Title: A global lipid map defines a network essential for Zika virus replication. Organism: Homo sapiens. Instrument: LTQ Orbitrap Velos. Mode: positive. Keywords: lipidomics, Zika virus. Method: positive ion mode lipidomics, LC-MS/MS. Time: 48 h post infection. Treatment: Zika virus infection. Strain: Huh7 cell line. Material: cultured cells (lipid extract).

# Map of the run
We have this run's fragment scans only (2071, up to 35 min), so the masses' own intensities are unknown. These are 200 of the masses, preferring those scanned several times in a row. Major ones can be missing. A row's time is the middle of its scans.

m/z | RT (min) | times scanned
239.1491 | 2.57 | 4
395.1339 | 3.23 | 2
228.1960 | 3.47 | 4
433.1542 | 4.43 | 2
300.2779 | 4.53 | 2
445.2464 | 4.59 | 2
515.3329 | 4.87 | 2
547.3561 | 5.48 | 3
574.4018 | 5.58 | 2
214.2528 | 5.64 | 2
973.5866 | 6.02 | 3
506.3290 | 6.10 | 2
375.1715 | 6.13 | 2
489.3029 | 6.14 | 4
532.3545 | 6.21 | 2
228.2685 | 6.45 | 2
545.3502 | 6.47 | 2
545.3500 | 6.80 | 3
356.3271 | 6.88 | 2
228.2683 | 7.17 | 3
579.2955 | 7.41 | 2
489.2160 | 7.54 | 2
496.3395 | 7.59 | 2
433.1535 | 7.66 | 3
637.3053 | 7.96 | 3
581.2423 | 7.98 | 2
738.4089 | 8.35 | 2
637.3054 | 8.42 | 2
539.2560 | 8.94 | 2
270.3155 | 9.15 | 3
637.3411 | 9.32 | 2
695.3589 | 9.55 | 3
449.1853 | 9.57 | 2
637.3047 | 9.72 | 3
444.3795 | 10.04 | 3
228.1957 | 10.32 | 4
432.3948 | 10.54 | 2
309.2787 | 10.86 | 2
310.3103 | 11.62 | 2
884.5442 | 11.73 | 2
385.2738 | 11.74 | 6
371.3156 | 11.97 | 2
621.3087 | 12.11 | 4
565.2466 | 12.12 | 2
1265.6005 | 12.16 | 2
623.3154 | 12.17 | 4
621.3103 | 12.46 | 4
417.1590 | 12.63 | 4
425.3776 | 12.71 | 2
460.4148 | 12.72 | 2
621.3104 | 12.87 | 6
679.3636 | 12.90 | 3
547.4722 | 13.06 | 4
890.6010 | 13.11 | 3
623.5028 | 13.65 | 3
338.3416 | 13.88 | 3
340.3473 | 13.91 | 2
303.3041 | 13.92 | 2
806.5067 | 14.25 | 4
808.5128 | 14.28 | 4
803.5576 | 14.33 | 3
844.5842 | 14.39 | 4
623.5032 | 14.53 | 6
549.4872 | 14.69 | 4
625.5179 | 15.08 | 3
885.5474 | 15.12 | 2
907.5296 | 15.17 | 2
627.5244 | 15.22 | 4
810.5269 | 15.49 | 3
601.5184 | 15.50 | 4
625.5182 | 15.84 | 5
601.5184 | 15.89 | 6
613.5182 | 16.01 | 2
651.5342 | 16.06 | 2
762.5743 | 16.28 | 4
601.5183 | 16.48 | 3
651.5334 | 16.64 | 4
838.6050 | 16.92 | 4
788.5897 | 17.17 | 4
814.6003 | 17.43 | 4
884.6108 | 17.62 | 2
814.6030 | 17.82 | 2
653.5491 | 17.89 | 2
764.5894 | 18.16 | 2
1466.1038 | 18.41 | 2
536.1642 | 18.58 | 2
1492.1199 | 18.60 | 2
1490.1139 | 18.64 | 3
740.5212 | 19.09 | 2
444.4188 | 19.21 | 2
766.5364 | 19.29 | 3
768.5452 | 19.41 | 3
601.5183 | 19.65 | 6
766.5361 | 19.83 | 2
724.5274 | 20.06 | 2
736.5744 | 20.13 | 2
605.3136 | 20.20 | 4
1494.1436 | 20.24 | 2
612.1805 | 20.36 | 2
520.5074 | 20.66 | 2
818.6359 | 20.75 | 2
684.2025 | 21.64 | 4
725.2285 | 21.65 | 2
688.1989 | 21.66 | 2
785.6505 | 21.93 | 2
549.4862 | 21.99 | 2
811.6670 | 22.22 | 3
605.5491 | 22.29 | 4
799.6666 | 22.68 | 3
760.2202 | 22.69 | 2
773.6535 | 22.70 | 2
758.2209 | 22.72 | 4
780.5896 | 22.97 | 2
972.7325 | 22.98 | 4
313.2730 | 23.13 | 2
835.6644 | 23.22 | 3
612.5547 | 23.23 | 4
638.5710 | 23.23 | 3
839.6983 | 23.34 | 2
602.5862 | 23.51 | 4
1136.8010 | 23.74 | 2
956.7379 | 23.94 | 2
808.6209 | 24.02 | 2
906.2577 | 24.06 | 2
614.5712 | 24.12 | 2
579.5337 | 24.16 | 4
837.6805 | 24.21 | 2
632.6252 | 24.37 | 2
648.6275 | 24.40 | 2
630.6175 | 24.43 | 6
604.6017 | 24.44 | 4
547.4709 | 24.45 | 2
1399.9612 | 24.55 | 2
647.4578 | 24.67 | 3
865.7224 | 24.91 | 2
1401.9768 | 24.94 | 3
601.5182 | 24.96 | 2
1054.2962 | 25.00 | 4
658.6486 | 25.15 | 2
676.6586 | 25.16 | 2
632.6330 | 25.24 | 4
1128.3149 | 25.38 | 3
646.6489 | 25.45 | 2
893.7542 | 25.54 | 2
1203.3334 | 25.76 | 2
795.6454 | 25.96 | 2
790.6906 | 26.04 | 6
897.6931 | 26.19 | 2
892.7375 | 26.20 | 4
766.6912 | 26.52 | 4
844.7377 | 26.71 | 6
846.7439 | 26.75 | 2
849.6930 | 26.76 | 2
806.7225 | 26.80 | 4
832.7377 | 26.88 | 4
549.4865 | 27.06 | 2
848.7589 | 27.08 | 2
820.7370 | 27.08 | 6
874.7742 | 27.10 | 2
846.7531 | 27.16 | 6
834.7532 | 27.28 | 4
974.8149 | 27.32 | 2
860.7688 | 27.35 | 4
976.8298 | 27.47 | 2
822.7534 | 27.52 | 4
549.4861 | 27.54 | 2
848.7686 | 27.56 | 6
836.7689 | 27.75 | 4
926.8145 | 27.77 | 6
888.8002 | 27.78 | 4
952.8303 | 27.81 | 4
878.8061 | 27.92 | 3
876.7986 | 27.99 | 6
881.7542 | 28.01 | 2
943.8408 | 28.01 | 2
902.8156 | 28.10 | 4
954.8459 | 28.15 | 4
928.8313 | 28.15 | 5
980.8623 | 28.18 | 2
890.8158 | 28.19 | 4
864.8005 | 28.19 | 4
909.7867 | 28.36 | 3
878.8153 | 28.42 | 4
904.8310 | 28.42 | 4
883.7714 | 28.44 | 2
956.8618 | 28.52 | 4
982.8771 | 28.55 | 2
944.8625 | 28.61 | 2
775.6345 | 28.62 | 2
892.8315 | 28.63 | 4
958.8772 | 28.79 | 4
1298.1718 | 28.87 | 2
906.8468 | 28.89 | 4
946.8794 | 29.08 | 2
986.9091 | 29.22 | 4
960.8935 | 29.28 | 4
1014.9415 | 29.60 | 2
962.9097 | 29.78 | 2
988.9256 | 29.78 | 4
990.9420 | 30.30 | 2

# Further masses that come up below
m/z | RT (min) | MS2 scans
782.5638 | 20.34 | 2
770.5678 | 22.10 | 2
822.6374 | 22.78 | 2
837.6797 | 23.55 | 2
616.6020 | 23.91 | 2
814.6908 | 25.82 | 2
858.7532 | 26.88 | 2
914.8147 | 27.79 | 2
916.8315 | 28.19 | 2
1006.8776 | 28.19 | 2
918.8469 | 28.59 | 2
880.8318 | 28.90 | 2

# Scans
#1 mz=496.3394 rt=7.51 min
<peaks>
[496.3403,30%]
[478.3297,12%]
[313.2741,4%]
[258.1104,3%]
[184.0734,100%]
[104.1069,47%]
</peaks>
Lipid: LPC 16:0 (C24H50NO7P, [M+H]+).
Assigned peaks:
496.3403 C24H51NO7P+ precursor
478.3297 C24H49NO6P+ loss of H2O
184.0734 C5H15NO4P+
104.1069 C5H14NO+

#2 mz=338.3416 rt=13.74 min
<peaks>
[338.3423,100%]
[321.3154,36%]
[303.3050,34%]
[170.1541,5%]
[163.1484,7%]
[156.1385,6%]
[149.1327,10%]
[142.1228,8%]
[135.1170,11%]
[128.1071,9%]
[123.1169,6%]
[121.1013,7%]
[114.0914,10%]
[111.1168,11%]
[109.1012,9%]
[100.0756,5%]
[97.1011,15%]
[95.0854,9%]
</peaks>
[M+H]+ of FA 22:1 amide, C22H43NO; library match, given at the level the spectrum supports.
Assigned peaks:
338.3423 C22H44NO+ precursor
321.3154 C22H41O+ loss of NH3
303.3050 C22H39+ loss of H2O + NH3
170.1541 C10H20NO+
163.1484 C12H19+
156.1385 C9H18NO+
149.1327 C11H17+
142.1228 C8H16NO+
135.1170 C10H15+
128.1071 C7H14NO+
123.1169 C9H15+
121.1013 C9H13+
114.0914 C6H12NO+
111.1168 C8H15+
109.1012 C8H13+
97.1011 C7H13+

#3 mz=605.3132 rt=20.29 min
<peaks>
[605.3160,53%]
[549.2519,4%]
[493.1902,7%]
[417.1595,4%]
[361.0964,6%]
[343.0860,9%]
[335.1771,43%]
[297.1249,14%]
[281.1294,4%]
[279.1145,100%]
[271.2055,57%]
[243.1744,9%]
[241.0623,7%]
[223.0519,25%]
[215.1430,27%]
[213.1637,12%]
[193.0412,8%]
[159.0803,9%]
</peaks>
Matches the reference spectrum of Bis (2,4-di-tert-butylphenyl) pentaerythritol diphosphite. Formula C33H50O6P2, ion [M+H]+, structure CC(C)(C)c1ccc(OP2OCC3(CO2)COP(Oc2ccc(C(C)(C)C)cc2C(C)(C)C)OC3)c(C(C)(C)C)c1.
Assigned peaks:
605.3160 C33H51O6P2+ precursor
335.1771 C19H28O3P+
279.1145 C15H20O3P+
271.2055 C19H27O+
243.1744 C17H23O+
223.0519 C11H12O3P+
215.1430 C15H19O+
213.1637 C16H21+
159.0803 C11H11O+

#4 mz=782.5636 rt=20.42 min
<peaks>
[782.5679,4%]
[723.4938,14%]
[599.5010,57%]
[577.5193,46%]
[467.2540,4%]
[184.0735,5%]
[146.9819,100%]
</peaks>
[M+Na]+ of PC 34:1, C42H82NO8P.
Assigned peaks:
782.5679 C42H82NNaO8P+ precursor
723.4938 C39H73NaO8P+ loss of C3H9N
577.5193 C37H69O4+
467.2540 C23H41NaO6P+
146.9819 C2H5NaO4P+

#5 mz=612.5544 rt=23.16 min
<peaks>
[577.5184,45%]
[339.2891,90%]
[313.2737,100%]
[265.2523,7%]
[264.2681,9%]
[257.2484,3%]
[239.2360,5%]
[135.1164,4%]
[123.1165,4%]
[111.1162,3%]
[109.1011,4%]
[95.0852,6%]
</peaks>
[M+NH4]+ of DG 16:0_18:1, C37H70O5 (rule-based lipid annotation). Double-bond positions are not determined.
Assigned peaks:
577.5184 C37H69O4+ loss of H2O + NH3
339.2891 C21H39O3+
313.2737 C19H37O3+
265.2523 C18H33O+
264.2681 C18H34N+
239.2360 C16H31O+
95.0852 C7H11+

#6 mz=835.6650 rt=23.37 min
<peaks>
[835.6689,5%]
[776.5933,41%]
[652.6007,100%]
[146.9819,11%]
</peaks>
[M+Na]+ of SM 42:2;O2, C47H93N2O6P.
Assigned peaks:
835.6689 C47H93N2NaO6P+ precursor
776.5933 C44H84NNaO6P+ loss of C3H9N
146.9819 C2H5NaO4P+

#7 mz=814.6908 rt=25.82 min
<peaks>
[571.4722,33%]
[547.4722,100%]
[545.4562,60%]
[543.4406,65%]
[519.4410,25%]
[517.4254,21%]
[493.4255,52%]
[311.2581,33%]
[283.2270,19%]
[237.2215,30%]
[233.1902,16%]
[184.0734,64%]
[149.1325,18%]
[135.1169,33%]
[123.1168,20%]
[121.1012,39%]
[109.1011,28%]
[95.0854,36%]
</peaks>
[M+NH4]+ of TG 48:5, C51H88O6 (rule-based lipid annotation).
Assigned peaks:
571.4722 C37H63O4+
547.4722 C35H63O4+
545.4562 C35H61O4+
543.4406 C35H59O4+
519.4410 C33H59O4+
517.4254 C33H57O4+
493.4255 C31H57O4+
311.2581 C19H35O3+
283.2270 C17H31O3+
237.2215 C16H29O+
233.1902 C16H25O+
149.1325 C11H17+
135.1169 C10H15+
123.1168 C9H15+
121.1012 C9H13+
109.1011 C8H13+
95.0854 C7H11+

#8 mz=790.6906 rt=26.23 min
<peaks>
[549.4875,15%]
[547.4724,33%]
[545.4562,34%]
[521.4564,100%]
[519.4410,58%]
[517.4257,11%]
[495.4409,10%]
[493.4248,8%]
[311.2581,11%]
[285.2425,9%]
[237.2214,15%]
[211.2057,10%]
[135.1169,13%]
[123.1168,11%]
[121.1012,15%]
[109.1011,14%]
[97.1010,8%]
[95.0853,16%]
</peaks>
triacylglycerol; TG 46:3; C49H88O6; [M+NH4]+. Sum composition; the individual chains are not resolved.
Assigned peaks:
549.4875 C35H65O4+
547.4724 C35H63O4+
545.4562 C35H61O4+
521.4564 C33H61O4+
519.4410 C33H59O4+
517.4257 C33H57O4+
495.4409 C31H59O4+
493.4248 C31H57O4+
311.2581 C19H35O3+
285.2425 C17H33O3+
237.2214 C16H29O+
211.2057 C14H27O+
135.1169 C10H15+
123.1168 C9H15+
121.1012 C9H13+
109.1011 C8H13+
97.1010 C7H13+
95.0853 C7H11+

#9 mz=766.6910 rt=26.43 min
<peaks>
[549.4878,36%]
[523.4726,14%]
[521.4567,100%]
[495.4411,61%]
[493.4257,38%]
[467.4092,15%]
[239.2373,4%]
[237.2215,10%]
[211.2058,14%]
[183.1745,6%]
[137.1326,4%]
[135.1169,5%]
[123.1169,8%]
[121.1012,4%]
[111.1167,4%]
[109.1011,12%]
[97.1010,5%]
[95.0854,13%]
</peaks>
[M+NH4]+ of TG 44:1, C47H88O6 (rule-based lipid annotation).
Assigned peaks:
549.4878 C35H65O4+
523.4726 C33H63O4+
521.4567 C33H61O4+
495.4411 C31H59O4+
493.4257 C31H57O4+
467.4092 C29H55O4+
237.2215 C16H29O+
211.2058 C14H27O+
183.1745 C12H23O+
135.1169 C10H15+
123.1169 C9H15+
111.1167 C8H15+
109.1011 C8H13+
97.1010 C7H13+
95.0854 C7H11+

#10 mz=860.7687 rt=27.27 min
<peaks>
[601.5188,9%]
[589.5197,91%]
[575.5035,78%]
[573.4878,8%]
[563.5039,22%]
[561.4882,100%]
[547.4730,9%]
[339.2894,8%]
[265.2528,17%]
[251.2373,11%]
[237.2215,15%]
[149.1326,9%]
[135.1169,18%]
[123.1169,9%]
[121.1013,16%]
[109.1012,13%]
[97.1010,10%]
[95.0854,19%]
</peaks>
Lipid: TG 51:3 (C54H98O6, [M+NH4]+).
Assigned peaks:
601.5188 C39H69O4+
589.5197 C38H69O4+
575.5035 C37H67O4+
573.4878 C37H65O4+
563.5039 C36H67O4+
561.4882 C36H65O4+
547.4730 C35H63O4+
339.2894 C21H39O3+
265.2528 C18H33O+
251.2373 C17H31O+
237.2215 C16H29O+
149.1326 C11H17+
135.1169 C10H15+
123.1169 C9H15+
121.1013 C9H13+
109.1012 C8H13+
97.1010 C7H13+
95.0854 C7H11+

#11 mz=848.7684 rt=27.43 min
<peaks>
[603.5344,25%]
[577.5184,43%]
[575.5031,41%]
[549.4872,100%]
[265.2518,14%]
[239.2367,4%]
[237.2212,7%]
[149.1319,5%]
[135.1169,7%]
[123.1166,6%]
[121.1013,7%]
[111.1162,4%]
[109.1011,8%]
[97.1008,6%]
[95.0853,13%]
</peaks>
Lipid: TG 50:2 (C53H98O6, [M+NH4]+). Only the total of carbons and double bonds is known.
Assigned peaks:
603.5344 C39H71O4+
577.5184 C37H69O4+
575.5031 C37H67O4+
549.4872 C35H65O4+
265.2518 C18H33O+
239.2367 C16H31O+
237.2212 C16H29O+
149.1319 C11H17+
135.1169 C10H15+
123.1166 C9H15+
121.1013 C9H13+
111.1162 C8H15+
109.1011 C8H13+
97.1008 C7H13+
95.0853 C7H11+

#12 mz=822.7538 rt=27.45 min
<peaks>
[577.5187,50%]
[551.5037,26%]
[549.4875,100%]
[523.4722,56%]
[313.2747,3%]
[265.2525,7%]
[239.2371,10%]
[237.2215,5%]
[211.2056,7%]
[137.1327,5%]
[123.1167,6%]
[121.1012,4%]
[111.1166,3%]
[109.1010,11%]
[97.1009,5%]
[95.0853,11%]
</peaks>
Lipid: TG 48:1 (C51H96O6, [M+NH4]+).
Assigned peaks:
577.5187 C37H69O4+
551.5037 C35H67O4+
549.4875 C35H65O4+
523.4722 C33H63O4+
265.2525 C18H33O+
239.2371 C16H31O+
237.2215 C16H29O+
211.2056 C14H27O+
137.1327 C10H17+
123.1167 C9H15+
121.1012 C9H13+
109.1010 C8H13+
97.1009 C7H13+
95.0853 C7H11+

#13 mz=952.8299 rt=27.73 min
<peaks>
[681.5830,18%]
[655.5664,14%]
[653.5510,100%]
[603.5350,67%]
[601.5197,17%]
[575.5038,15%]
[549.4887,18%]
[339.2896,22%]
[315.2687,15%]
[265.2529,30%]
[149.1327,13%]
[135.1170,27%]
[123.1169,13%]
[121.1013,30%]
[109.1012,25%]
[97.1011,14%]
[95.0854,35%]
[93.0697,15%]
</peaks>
triacylglycerol; TG 58:6; C61H106O6; [M+NH4]+.
Assigned peaks:
681.5830 C45H77O4+
655.5664 C43H75O4+
653.5510 C43H73O4+
603.5350 C39H71O4+
601.5197 C39H69O4+
575.5038 C37H67O4+
549.4887 C35H65O4+
339.2896 C21H39O3+
315.2687 C22H35O+
265.2529 C18H33O+
149.1327 C11H17+
135.1170 C10H15+
123.1169 C9H15+
121.1013 C9H13+
109.1012 C8H13+
97.1011 C7H13+
95.0854 C7H11+
93.0697 C7H9+

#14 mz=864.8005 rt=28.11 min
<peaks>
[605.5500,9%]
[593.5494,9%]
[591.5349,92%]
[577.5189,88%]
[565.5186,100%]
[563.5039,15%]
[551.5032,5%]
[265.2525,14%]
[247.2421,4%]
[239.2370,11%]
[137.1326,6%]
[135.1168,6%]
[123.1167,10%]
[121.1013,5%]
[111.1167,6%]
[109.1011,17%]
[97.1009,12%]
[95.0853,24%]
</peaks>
triacylglycerol; TG 51:1; C54H102O6; [M+NH4]+. Sum composition; the individual chains are not resolved.
Assigned peaks:
605.5500 C39H73O4+
593.5494 C38H73O4+
591.5349 C38H71O4+
577.5189 C37H69O4+
565.5186 C36H69O4+
563.5039 C36H67O4+
551.5032 C35H67O4+
265.2525 C18H33O+
247.2421 C18H31+
239.2370 C16H31O+
137.1326 C10H17+
135.1168 C10H15+
123.1167 C9H15+
121.1013 C9H13+
111.1167 C8H15+
109.1011 C8H13+
97.1009 C7H13+
95.0853 C7H11+

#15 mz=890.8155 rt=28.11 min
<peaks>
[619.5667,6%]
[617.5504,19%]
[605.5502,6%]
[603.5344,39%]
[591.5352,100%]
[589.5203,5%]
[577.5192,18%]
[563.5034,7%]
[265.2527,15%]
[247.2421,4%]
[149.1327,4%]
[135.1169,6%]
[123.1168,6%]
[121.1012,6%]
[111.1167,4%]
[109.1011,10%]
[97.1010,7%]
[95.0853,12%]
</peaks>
Level 3: TG 53:2 | C56H104O6 | [M+NH4]+.
Assigned peaks:
619.5667 C40H75O4+
617.5504 C40H73O4+
605.5502 C39H73O4+
603.5344 C39H71O4+
591.5352 C38H71O4+
589.5203 C38H69O4+
577.5192 C37H69O4+
563.5034 C36H67O4+
265.2527 C18H33O+
247.2421 C18H31+
135.1169 C10H15+
123.1168 C9H15+
121.1012 C9H13+
111.1167 C8H15+
109.1011 C8H13+
97.1010 C7H13+
95.0853 C7H11+

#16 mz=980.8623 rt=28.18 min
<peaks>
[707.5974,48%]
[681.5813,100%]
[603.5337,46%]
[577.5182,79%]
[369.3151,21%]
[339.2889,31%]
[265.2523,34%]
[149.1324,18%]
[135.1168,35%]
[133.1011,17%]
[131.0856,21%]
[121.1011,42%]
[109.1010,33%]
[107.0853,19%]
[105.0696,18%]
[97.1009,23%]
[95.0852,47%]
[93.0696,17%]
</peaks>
[M+NH4]+ of TG 60:6, C63H110O6 (rule-based lipid annotation).
Assigned peaks:
707.5974 C47H79O4+
681.5813 C45H77O4+
603.5337 C39H71O4+
577.5182 C37H69O4+
369.3151 C26H41O+
339.2889 C21H39O3+
265.2523 C18H33O+
149.1324 C11H17+
135.1168 C10H15+
133.1011 C10H13+
131.0856 C10H11+
121.1011 C9H13+
109.1010 C8H13+
107.0853 C8H11+
105.0696 C8H9+
97.1009 C7H13+
95.0852 C7H11+
93.0696 C7H9+

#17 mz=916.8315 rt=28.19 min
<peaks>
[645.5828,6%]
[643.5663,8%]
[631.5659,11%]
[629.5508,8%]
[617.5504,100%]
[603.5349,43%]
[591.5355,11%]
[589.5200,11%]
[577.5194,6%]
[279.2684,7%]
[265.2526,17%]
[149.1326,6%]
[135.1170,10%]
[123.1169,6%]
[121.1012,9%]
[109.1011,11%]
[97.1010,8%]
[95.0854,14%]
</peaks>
triacylglycerol; TG 55:3; C58H106O6; [M+NH4]+.
Assigned peaks:
645.5828 C42H77O4+
643.5663 C42H75O4+
631.5659 C41H75O4+
629.5508 C41H73O4+
617.5504 C40H73O4+
603.5349 C39H71O4+
591.5355 C38H71O4+
589.5200 C38H69O4+
577.5194 C37H69O4+
279.2684 C19H35O+
265.2526 C18H33O+
149.1326 C11H17+
135.1170 C10H15+
123.1169 C9H15+
121.1012 C9H13+
109.1011 C8H13+
97.1010 C7H13+
95.0854 C7H11+

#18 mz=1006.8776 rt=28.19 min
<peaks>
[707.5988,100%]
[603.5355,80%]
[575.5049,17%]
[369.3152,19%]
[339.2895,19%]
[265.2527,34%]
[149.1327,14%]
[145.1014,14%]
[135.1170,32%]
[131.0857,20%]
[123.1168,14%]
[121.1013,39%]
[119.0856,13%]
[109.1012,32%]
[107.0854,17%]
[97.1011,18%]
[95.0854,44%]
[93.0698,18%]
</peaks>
Lipid: TG 62:7 (C65H112O6, [M+NH4]+).
Assigned peaks:
707.5988 C47H79O4+
603.5355 C39H71O4+
575.5049 C37H67O4+
369.3152 C26H41O+
339.2895 C21H39O3+
265.2527 C18H33O+
149.1327 C11H17+
145.1014 C11H13+
135.1170 C10H15+
131.0857 C10H11+
123.1168 C9H15+
121.1013 C9H13+
119.0856 C9H11+
109.1012 C8H13+
107.0854 C8H11+
97.1011 C7H13+
95.0854 C7H11+
93.0698 C7H9+

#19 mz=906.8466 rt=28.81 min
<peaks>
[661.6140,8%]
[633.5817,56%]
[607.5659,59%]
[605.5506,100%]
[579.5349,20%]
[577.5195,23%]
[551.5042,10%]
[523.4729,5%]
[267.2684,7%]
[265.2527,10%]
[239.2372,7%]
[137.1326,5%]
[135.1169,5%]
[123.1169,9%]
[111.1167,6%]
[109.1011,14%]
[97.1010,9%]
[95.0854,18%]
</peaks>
Level 3: TG 54:1 | C57H108O6 | [M+NH4]+.
Assigned peaks:
661.6140 C43H81O4+
633.5817 C41H77O4+
607.5659 C39H75O4+
605.5506 C39H73O4+
579.5349 C37H71O4+
577.5195 C37H69O4+
551.5042 C35H67O4+
523.4729 C33H63O4+
267.2684 C18H35O+
265.2527 C18H33O+
239.2372 C16H31O+
137.1326 C10H17+
135.1169 C10H15+
123.1169 C9H15+
111.1167 C8H15+
109.1011 C8H13+
97.1010 C7H13+
95.0854 C7H11+

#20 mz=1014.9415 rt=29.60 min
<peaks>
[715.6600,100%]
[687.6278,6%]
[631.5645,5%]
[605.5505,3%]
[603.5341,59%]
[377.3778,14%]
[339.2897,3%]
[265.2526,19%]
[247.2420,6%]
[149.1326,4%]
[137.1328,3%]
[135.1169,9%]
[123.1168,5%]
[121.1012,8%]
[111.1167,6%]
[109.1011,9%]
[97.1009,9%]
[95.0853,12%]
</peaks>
[M+NH4]+ of TG 62:3, C65H120O6 (rule-based lipid annotation).
Assigned peaks:
715.6600 C47H87O4+
687.6278 C45H83O4+
631.5645 C41H75O4+
603.5341 C39H71O4+
377.3778 C26H49O+
265.2526 C18H33O+
247.2420 C18H31+
149.1326 C11H17+
135.1169 C10H15+
123.1168 C9H15+
121.1012 C9H13+
111.1167 C8H15+
109.1011 C8H13+
97.1009 C7H13+
95.0853 C7H11+

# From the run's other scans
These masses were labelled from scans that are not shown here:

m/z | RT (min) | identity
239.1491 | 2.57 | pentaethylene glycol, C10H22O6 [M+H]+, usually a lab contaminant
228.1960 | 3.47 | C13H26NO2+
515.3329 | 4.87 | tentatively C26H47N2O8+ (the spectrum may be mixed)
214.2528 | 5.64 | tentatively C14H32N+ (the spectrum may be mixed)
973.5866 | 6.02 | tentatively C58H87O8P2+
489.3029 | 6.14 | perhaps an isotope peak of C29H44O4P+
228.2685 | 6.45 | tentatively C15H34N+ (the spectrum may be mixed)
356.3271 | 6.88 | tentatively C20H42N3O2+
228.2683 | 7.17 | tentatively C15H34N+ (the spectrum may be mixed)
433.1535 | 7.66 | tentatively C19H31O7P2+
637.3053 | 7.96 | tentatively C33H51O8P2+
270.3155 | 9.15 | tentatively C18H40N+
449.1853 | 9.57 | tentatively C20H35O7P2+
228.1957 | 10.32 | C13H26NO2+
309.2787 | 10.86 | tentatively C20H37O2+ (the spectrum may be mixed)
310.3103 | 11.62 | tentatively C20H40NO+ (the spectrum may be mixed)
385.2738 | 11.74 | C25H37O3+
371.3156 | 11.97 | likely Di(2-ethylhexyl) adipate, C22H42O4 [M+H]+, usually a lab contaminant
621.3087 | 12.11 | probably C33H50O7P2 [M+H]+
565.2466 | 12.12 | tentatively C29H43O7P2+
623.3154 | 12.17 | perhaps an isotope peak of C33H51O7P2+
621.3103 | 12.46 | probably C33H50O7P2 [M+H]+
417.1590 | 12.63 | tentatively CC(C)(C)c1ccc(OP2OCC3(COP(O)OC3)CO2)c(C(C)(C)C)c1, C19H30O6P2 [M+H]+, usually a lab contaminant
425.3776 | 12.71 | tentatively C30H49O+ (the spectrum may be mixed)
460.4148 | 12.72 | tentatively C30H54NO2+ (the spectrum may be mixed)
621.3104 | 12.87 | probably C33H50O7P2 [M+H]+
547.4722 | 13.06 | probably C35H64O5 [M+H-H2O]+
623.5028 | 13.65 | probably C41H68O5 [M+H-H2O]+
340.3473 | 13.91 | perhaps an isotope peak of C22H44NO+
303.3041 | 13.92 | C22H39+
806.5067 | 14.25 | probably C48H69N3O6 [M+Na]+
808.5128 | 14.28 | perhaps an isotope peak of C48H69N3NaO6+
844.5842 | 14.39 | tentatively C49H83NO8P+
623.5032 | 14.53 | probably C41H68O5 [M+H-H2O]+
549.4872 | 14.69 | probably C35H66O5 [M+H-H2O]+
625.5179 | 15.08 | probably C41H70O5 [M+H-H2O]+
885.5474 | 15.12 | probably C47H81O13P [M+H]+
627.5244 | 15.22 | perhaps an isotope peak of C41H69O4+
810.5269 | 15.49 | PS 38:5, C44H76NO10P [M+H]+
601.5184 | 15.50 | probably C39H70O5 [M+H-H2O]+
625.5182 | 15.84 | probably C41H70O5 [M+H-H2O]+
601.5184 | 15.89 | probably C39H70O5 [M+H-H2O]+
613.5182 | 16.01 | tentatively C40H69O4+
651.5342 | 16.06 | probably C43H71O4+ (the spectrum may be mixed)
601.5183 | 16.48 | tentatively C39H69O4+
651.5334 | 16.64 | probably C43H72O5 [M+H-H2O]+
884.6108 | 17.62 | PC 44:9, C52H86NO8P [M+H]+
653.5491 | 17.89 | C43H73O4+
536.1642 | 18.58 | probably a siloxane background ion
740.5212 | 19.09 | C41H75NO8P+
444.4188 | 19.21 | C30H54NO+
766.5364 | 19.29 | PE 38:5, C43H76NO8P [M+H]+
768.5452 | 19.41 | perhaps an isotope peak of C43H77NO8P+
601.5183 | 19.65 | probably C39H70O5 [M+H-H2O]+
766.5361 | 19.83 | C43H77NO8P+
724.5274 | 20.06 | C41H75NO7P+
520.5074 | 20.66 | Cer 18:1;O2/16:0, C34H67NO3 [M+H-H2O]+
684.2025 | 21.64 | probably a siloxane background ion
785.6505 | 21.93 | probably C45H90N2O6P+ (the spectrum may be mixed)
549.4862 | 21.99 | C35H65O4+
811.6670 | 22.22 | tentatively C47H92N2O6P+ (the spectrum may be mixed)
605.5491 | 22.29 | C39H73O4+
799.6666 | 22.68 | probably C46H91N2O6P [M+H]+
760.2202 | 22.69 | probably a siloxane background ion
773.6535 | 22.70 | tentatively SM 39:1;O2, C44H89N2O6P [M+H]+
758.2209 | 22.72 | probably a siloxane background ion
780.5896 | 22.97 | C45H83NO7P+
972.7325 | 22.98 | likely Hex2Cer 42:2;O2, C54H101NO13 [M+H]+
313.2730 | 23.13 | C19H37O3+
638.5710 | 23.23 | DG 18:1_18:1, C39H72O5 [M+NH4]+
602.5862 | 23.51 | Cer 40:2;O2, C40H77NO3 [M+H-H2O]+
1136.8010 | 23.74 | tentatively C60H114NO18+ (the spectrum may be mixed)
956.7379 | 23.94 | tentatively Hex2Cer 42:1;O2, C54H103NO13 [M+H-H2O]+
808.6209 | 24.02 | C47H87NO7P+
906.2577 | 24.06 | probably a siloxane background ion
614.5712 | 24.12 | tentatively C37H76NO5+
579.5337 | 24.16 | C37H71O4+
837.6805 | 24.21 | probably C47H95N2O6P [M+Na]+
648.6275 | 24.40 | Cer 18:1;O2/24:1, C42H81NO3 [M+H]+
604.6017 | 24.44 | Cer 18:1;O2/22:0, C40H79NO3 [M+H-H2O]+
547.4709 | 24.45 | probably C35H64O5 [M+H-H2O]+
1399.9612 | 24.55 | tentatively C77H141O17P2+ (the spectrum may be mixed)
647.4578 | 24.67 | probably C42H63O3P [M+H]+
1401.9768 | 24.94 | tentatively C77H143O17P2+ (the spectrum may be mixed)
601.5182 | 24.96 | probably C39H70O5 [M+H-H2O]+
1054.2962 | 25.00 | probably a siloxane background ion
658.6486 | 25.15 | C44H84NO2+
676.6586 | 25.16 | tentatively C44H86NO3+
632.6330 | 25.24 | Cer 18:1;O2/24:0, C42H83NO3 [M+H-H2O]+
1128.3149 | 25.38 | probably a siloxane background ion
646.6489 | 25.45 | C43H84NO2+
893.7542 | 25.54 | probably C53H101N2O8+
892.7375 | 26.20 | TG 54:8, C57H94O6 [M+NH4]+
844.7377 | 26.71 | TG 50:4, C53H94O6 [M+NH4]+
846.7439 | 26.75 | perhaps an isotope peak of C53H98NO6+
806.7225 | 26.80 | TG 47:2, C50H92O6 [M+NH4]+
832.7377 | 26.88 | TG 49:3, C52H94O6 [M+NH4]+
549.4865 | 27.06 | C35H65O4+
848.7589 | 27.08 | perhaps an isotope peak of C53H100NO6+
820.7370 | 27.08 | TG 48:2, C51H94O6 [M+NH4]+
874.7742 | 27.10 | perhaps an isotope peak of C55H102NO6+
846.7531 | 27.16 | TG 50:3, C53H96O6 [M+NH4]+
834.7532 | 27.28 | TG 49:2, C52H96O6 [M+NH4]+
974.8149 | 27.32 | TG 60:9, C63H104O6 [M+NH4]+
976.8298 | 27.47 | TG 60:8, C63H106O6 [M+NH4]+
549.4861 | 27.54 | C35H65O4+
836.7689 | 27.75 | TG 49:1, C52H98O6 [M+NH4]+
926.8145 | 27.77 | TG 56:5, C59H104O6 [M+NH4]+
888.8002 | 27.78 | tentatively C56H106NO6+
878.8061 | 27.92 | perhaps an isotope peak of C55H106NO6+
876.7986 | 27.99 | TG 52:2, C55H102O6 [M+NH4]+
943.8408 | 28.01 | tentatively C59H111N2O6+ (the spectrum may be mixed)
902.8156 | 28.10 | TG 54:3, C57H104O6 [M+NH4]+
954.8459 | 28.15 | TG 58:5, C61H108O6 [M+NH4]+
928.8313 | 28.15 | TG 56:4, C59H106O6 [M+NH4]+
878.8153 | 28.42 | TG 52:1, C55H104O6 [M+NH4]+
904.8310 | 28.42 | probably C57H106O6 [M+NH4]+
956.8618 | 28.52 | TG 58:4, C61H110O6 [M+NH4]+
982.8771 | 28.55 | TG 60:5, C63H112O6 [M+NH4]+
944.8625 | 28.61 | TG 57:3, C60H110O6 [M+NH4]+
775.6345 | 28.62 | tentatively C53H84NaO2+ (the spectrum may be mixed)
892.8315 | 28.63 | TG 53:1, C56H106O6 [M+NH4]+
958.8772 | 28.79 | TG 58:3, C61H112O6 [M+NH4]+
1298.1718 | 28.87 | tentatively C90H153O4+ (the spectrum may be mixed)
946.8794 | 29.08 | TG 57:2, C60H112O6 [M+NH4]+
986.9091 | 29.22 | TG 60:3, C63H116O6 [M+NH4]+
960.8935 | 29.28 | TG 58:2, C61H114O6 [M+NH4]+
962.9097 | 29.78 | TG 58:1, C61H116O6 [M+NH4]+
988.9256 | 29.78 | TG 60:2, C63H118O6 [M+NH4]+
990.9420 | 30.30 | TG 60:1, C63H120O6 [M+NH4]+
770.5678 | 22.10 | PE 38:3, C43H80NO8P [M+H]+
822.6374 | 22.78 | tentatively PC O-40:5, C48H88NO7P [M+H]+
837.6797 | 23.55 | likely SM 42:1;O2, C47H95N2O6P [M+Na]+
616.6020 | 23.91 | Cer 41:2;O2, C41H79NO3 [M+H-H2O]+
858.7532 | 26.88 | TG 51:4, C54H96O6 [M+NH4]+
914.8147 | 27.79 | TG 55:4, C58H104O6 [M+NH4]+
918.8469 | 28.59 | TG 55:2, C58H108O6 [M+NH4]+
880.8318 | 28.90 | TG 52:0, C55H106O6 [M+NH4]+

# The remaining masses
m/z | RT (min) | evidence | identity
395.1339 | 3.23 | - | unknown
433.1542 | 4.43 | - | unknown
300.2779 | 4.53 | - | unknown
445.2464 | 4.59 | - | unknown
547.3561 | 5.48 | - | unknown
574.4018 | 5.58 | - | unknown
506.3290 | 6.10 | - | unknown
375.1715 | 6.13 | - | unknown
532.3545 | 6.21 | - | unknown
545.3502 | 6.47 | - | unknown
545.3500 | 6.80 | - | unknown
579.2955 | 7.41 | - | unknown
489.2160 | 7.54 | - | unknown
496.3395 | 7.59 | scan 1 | LPC 16:0, C24H50NO7P [M+H]+
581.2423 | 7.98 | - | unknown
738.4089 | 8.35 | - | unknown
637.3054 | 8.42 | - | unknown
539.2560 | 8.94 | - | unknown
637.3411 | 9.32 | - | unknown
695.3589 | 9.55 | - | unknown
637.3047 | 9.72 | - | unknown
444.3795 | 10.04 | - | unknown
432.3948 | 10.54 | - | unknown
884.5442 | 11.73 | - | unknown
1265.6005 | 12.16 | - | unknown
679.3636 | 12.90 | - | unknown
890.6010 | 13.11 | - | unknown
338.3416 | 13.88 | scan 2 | putatively FA 22:1 amide, C22H43NO [M+H]+, usually a lab contaminant
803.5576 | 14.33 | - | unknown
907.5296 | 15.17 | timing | probably [M+Na]+ of the molecule that gives 885.5474 (C47H81O13P)
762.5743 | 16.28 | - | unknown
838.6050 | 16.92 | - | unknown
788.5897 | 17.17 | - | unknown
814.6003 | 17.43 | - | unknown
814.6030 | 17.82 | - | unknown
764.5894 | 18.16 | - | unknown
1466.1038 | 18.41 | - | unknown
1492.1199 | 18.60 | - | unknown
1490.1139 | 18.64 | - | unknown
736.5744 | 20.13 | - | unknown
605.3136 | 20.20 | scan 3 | putatively Bis (2,4-di-tert-butylphenyl) pentaerythritol diphosphite, C33H50O6P2 [M+H]+, usually a lab contaminant
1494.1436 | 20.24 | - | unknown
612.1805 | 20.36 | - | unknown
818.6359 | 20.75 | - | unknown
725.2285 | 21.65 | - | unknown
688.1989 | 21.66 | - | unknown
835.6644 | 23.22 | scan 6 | SM 42:2;O2, C47H93N2O6P [M+Na]+
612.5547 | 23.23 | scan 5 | DG 16:0_18:1, C37H70O5 [M+NH4]+
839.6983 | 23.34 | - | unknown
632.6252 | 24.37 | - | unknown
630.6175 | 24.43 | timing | probably [M+H-H2O]+ of the molecule that gives 648.6275 (Cer 18:1;O2/24:1)
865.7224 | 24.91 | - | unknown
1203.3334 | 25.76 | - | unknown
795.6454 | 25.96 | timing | probably [M+Na]+ of the molecule that gives 790.6906 (TG 46:3)
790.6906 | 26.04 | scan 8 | TG 46:3, C49H88O6 [M+NH4]+
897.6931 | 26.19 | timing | probably [M+Na]+ of the molecule that gives 892.7375 (TG 54:8)
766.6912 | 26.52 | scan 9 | TG 44:1, C47H88O6 [M+NH4]+
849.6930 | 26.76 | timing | probably [M+Na]+ of the molecule that gives 844.7377 (TG 50:4)
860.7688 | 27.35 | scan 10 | TG 51:3, C54H98O6 [M+NH4]+
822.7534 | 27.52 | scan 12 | TG 48:1, C51H96O6 [M+NH4]+
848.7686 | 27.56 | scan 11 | TG 50:2, C53H98O6 [M+NH4]+
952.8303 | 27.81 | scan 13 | TG 58:6, C61H106O6 [M+NH4]+
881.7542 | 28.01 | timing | probably [M+Na]+ of the molecule that gives 876.7986 (TG 52:2)
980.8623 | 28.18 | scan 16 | TG 60:6, C63H110O6 [M+NH4]+
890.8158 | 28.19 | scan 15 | TG 53:2, C56H104O6 [M+NH4]+
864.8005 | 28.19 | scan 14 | TG 51:1, C54H102O6 [M+NH4]+
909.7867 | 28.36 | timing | probably [M+Na]+ of the molecule that gives 904.8310 (C57H106O6)
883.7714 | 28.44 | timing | probably [M+Na]+ of the molecule that gives 878.8153 (TG 52:1)
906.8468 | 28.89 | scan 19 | TG 54:1, C57H108O6 [M+NH4]+
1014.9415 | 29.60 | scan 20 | TG 62:3, C65H120O6 [M+NH4]+
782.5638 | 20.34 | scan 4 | PC 34:1, C42H82NO8P [M+Na]+
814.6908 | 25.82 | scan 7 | TG 48:5, C51H88O6 [M+NH4]+
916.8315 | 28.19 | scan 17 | TG 55:3, C58H106O6 [M+NH4]+
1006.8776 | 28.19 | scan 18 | TG 62:7, C65H112O6 [M+NH4]+

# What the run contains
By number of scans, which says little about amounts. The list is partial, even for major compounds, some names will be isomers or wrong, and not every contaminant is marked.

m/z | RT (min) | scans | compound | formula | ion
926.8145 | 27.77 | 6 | TG 56:5 | C59H104O6 | [M+NH4]+
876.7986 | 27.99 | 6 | TG 52:2 | C55H102O6 | [M+NH4]+
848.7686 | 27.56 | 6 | TG 50:2 | C53H98O6 | [M+NH4]+
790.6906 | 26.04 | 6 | TG 46:3 | C49H88O6 | [M+NH4]+
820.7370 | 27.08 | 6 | TG 48:2 | C51H94O6 | [M+NH4]+
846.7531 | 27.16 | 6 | TG 50:3 | C53H96O6 | [M+NH4]+
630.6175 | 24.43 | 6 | Cer 18:1;O2/24:1 | C42H81NO3 | probably [M+H-H2O]+
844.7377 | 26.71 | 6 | TG 50:4 | C53H94O6 | [M+NH4]+
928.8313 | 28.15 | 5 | TG 56:4 | C59H106O6 | [M+NH4]+
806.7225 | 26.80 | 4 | TG 47:2 | C50H92O6 | [M+NH4]+
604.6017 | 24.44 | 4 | Cer 18:1;O2/22:0 | C40H79NO3 | [M+H-H2O]+
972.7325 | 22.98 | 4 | likely Hex2Cer 42:2;O2 | C54H101NO13 | [M+H]+
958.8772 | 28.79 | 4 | TG 58:3 | C61H112O6 | [M+NH4]+
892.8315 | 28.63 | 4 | TG 53:1 | C56H106O6 | [M+NH4]+
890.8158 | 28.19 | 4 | TG 53:2 | C56H104O6 | [M+NH4]+
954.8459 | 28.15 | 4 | TG 58:5 | C61H108O6 | [M+NH4]+
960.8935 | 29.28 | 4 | TG 58:2 | C61H114O6 | [M+NH4]+
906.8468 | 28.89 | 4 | TG 54:1 | C57H108O6 | [M+NH4]+
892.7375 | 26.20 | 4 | TG 54:8 | C57H94O6 | [M+NH4]+
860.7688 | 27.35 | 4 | TG 51:3 | C54H98O6 | [M+NH4]+
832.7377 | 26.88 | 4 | TG 49:3 | C52H94O6 | [M+NH4]+
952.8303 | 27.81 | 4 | TG 58:6 | C61H106O6 | [M+NH4]+
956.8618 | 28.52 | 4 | TG 58:4 | C61H110O6 | [M+NH4]+
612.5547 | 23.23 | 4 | DG 16:0_18:1 | C37H70O5 | [M+NH4]+
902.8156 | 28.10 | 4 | TG 54:3 | C57H104O6 | [M+NH4]+
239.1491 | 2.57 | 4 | pentaethylene glycol, usually a lab contaminant | C10H22O6 | [M+H]+
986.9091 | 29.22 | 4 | TG 60:3 | C63H116O6 | [M+NH4]+
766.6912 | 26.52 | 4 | TG 44:1 | C47H88O6 | [M+NH4]+
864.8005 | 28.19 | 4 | TG 51:1 | C54H102O6 | [M+NH4]+
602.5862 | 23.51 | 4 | Cer 40:2;O2 | C40H77NO3 | [M+H-H2O]+
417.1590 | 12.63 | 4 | tentatively CC(C)(C)c1ccc(OP2OCC3(COP(O)OC3)CO2)c(C(C)(C)C)c1, usually a lab contaminant | C19H30O6P2 | [M+H]+
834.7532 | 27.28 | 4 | TG 49:2 | C52H96O6 | [M+NH4]+
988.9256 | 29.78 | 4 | TG 60:2 | C63H118O6 | [M+NH4]+
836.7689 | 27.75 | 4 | TG 49:1 | C52H98O6 | [M+NH4]+
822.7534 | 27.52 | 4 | TG 48:1 | C51H96O6 | [M+NH4]+
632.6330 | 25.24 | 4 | Cer 18:1;O2/24:0 | C42H83NO3 | [M+H-H2O]+
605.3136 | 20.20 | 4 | putatively Bis (2,4-di-tert-butylphenyl) pentaerythritol diphosphite, usually a lab contaminant | C33H50O6P2 | [M+H]+
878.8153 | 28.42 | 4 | TG 52:1 | C55H104O6 | [M+NH4]+
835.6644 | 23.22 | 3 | SM 42:2;O2 | C47H93N2O6P | [M+Na]+
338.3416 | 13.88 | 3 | putatively FA 22:1 amide, usually a lab contaminant | C22H43NO | [M+H]+
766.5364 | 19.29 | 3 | PE 38:5 | C43H76NO8P | [M+H]+
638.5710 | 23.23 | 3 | DG 18:1_18:1 | C39H72O5 | [M+NH4]+
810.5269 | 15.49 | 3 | PS 38:5 | C44H76NO10P | [M+H]+
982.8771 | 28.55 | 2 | TG 60:5 | C63H112O6 | [M+NH4]+
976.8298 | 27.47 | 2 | TG 60:8 | C63H106O6 | [M+NH4]+
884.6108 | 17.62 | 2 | PC 44:9 | C52H86NO8P | [M+H]+
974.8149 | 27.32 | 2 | TG 60:9 | C63H104O6 | [M+NH4]+
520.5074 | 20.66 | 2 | Cer 18:1;O2/16:0 | C34H67NO3 | [M+H-H2O]+
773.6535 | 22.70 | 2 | tentatively SM 39:1;O2 | C44H89N2O6P | [M+H]+
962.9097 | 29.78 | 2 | TG 58:1 | C61H116O6 | [M+NH4]+
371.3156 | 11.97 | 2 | likely Di(2-ethylhexyl) adipate, usually a lab contaminant | C22H42O4 | [M+H]+
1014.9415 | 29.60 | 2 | TG 62:3 | C65H120O6 | [M+NH4]+
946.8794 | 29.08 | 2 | TG 57:2 | C60H112O6 | [M+NH4]+
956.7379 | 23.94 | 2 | tentatively Hex2Cer 42:1;O2 | C54H103NO13 | [M+H-H2O]+
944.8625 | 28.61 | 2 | TG 57:3 | C60H110O6 | [M+NH4]+
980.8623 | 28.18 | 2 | TG 60:6 | C63H110O6 | [M+NH4]+
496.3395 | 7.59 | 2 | LPC 16:0 | C24H50NO7P | [M+H]+
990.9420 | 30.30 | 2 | TG 60:1 | C63H120O6 | [M+NH4]+
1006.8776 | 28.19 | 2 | TG 62:7 | C65H112O6 | [M+NH4]+
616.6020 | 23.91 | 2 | Cer 41:2;O2 | C41H79NO3 | [M+H-H2O]+
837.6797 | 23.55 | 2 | likely SM 42:1;O2 | C47H95N2O6P | [M+Na]+
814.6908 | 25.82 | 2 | TG 48:5 | C51H88O6 | [M+NH4]+
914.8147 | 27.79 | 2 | TG 55:4 | C58H104O6 | [M+NH4]+
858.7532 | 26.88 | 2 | TG 51:4 | C54H96O6 | [M+NH4]+
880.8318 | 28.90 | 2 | TG 52:0 | C55H106O6 | [M+NH4]+
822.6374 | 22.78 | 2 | tentatively PC O-40:5 | C48H88NO7P | [M+H]+
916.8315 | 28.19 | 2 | TG 55:3 | C58H106O6 | [M+NH4]+
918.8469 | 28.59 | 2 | TG 55:2 | C58H108O6 | [M+NH4]+
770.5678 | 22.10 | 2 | PE 38:3 | C43H80NO8P | [M+H]+
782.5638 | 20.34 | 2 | PC 34:1 | C42H82NO8P | [M+Na]+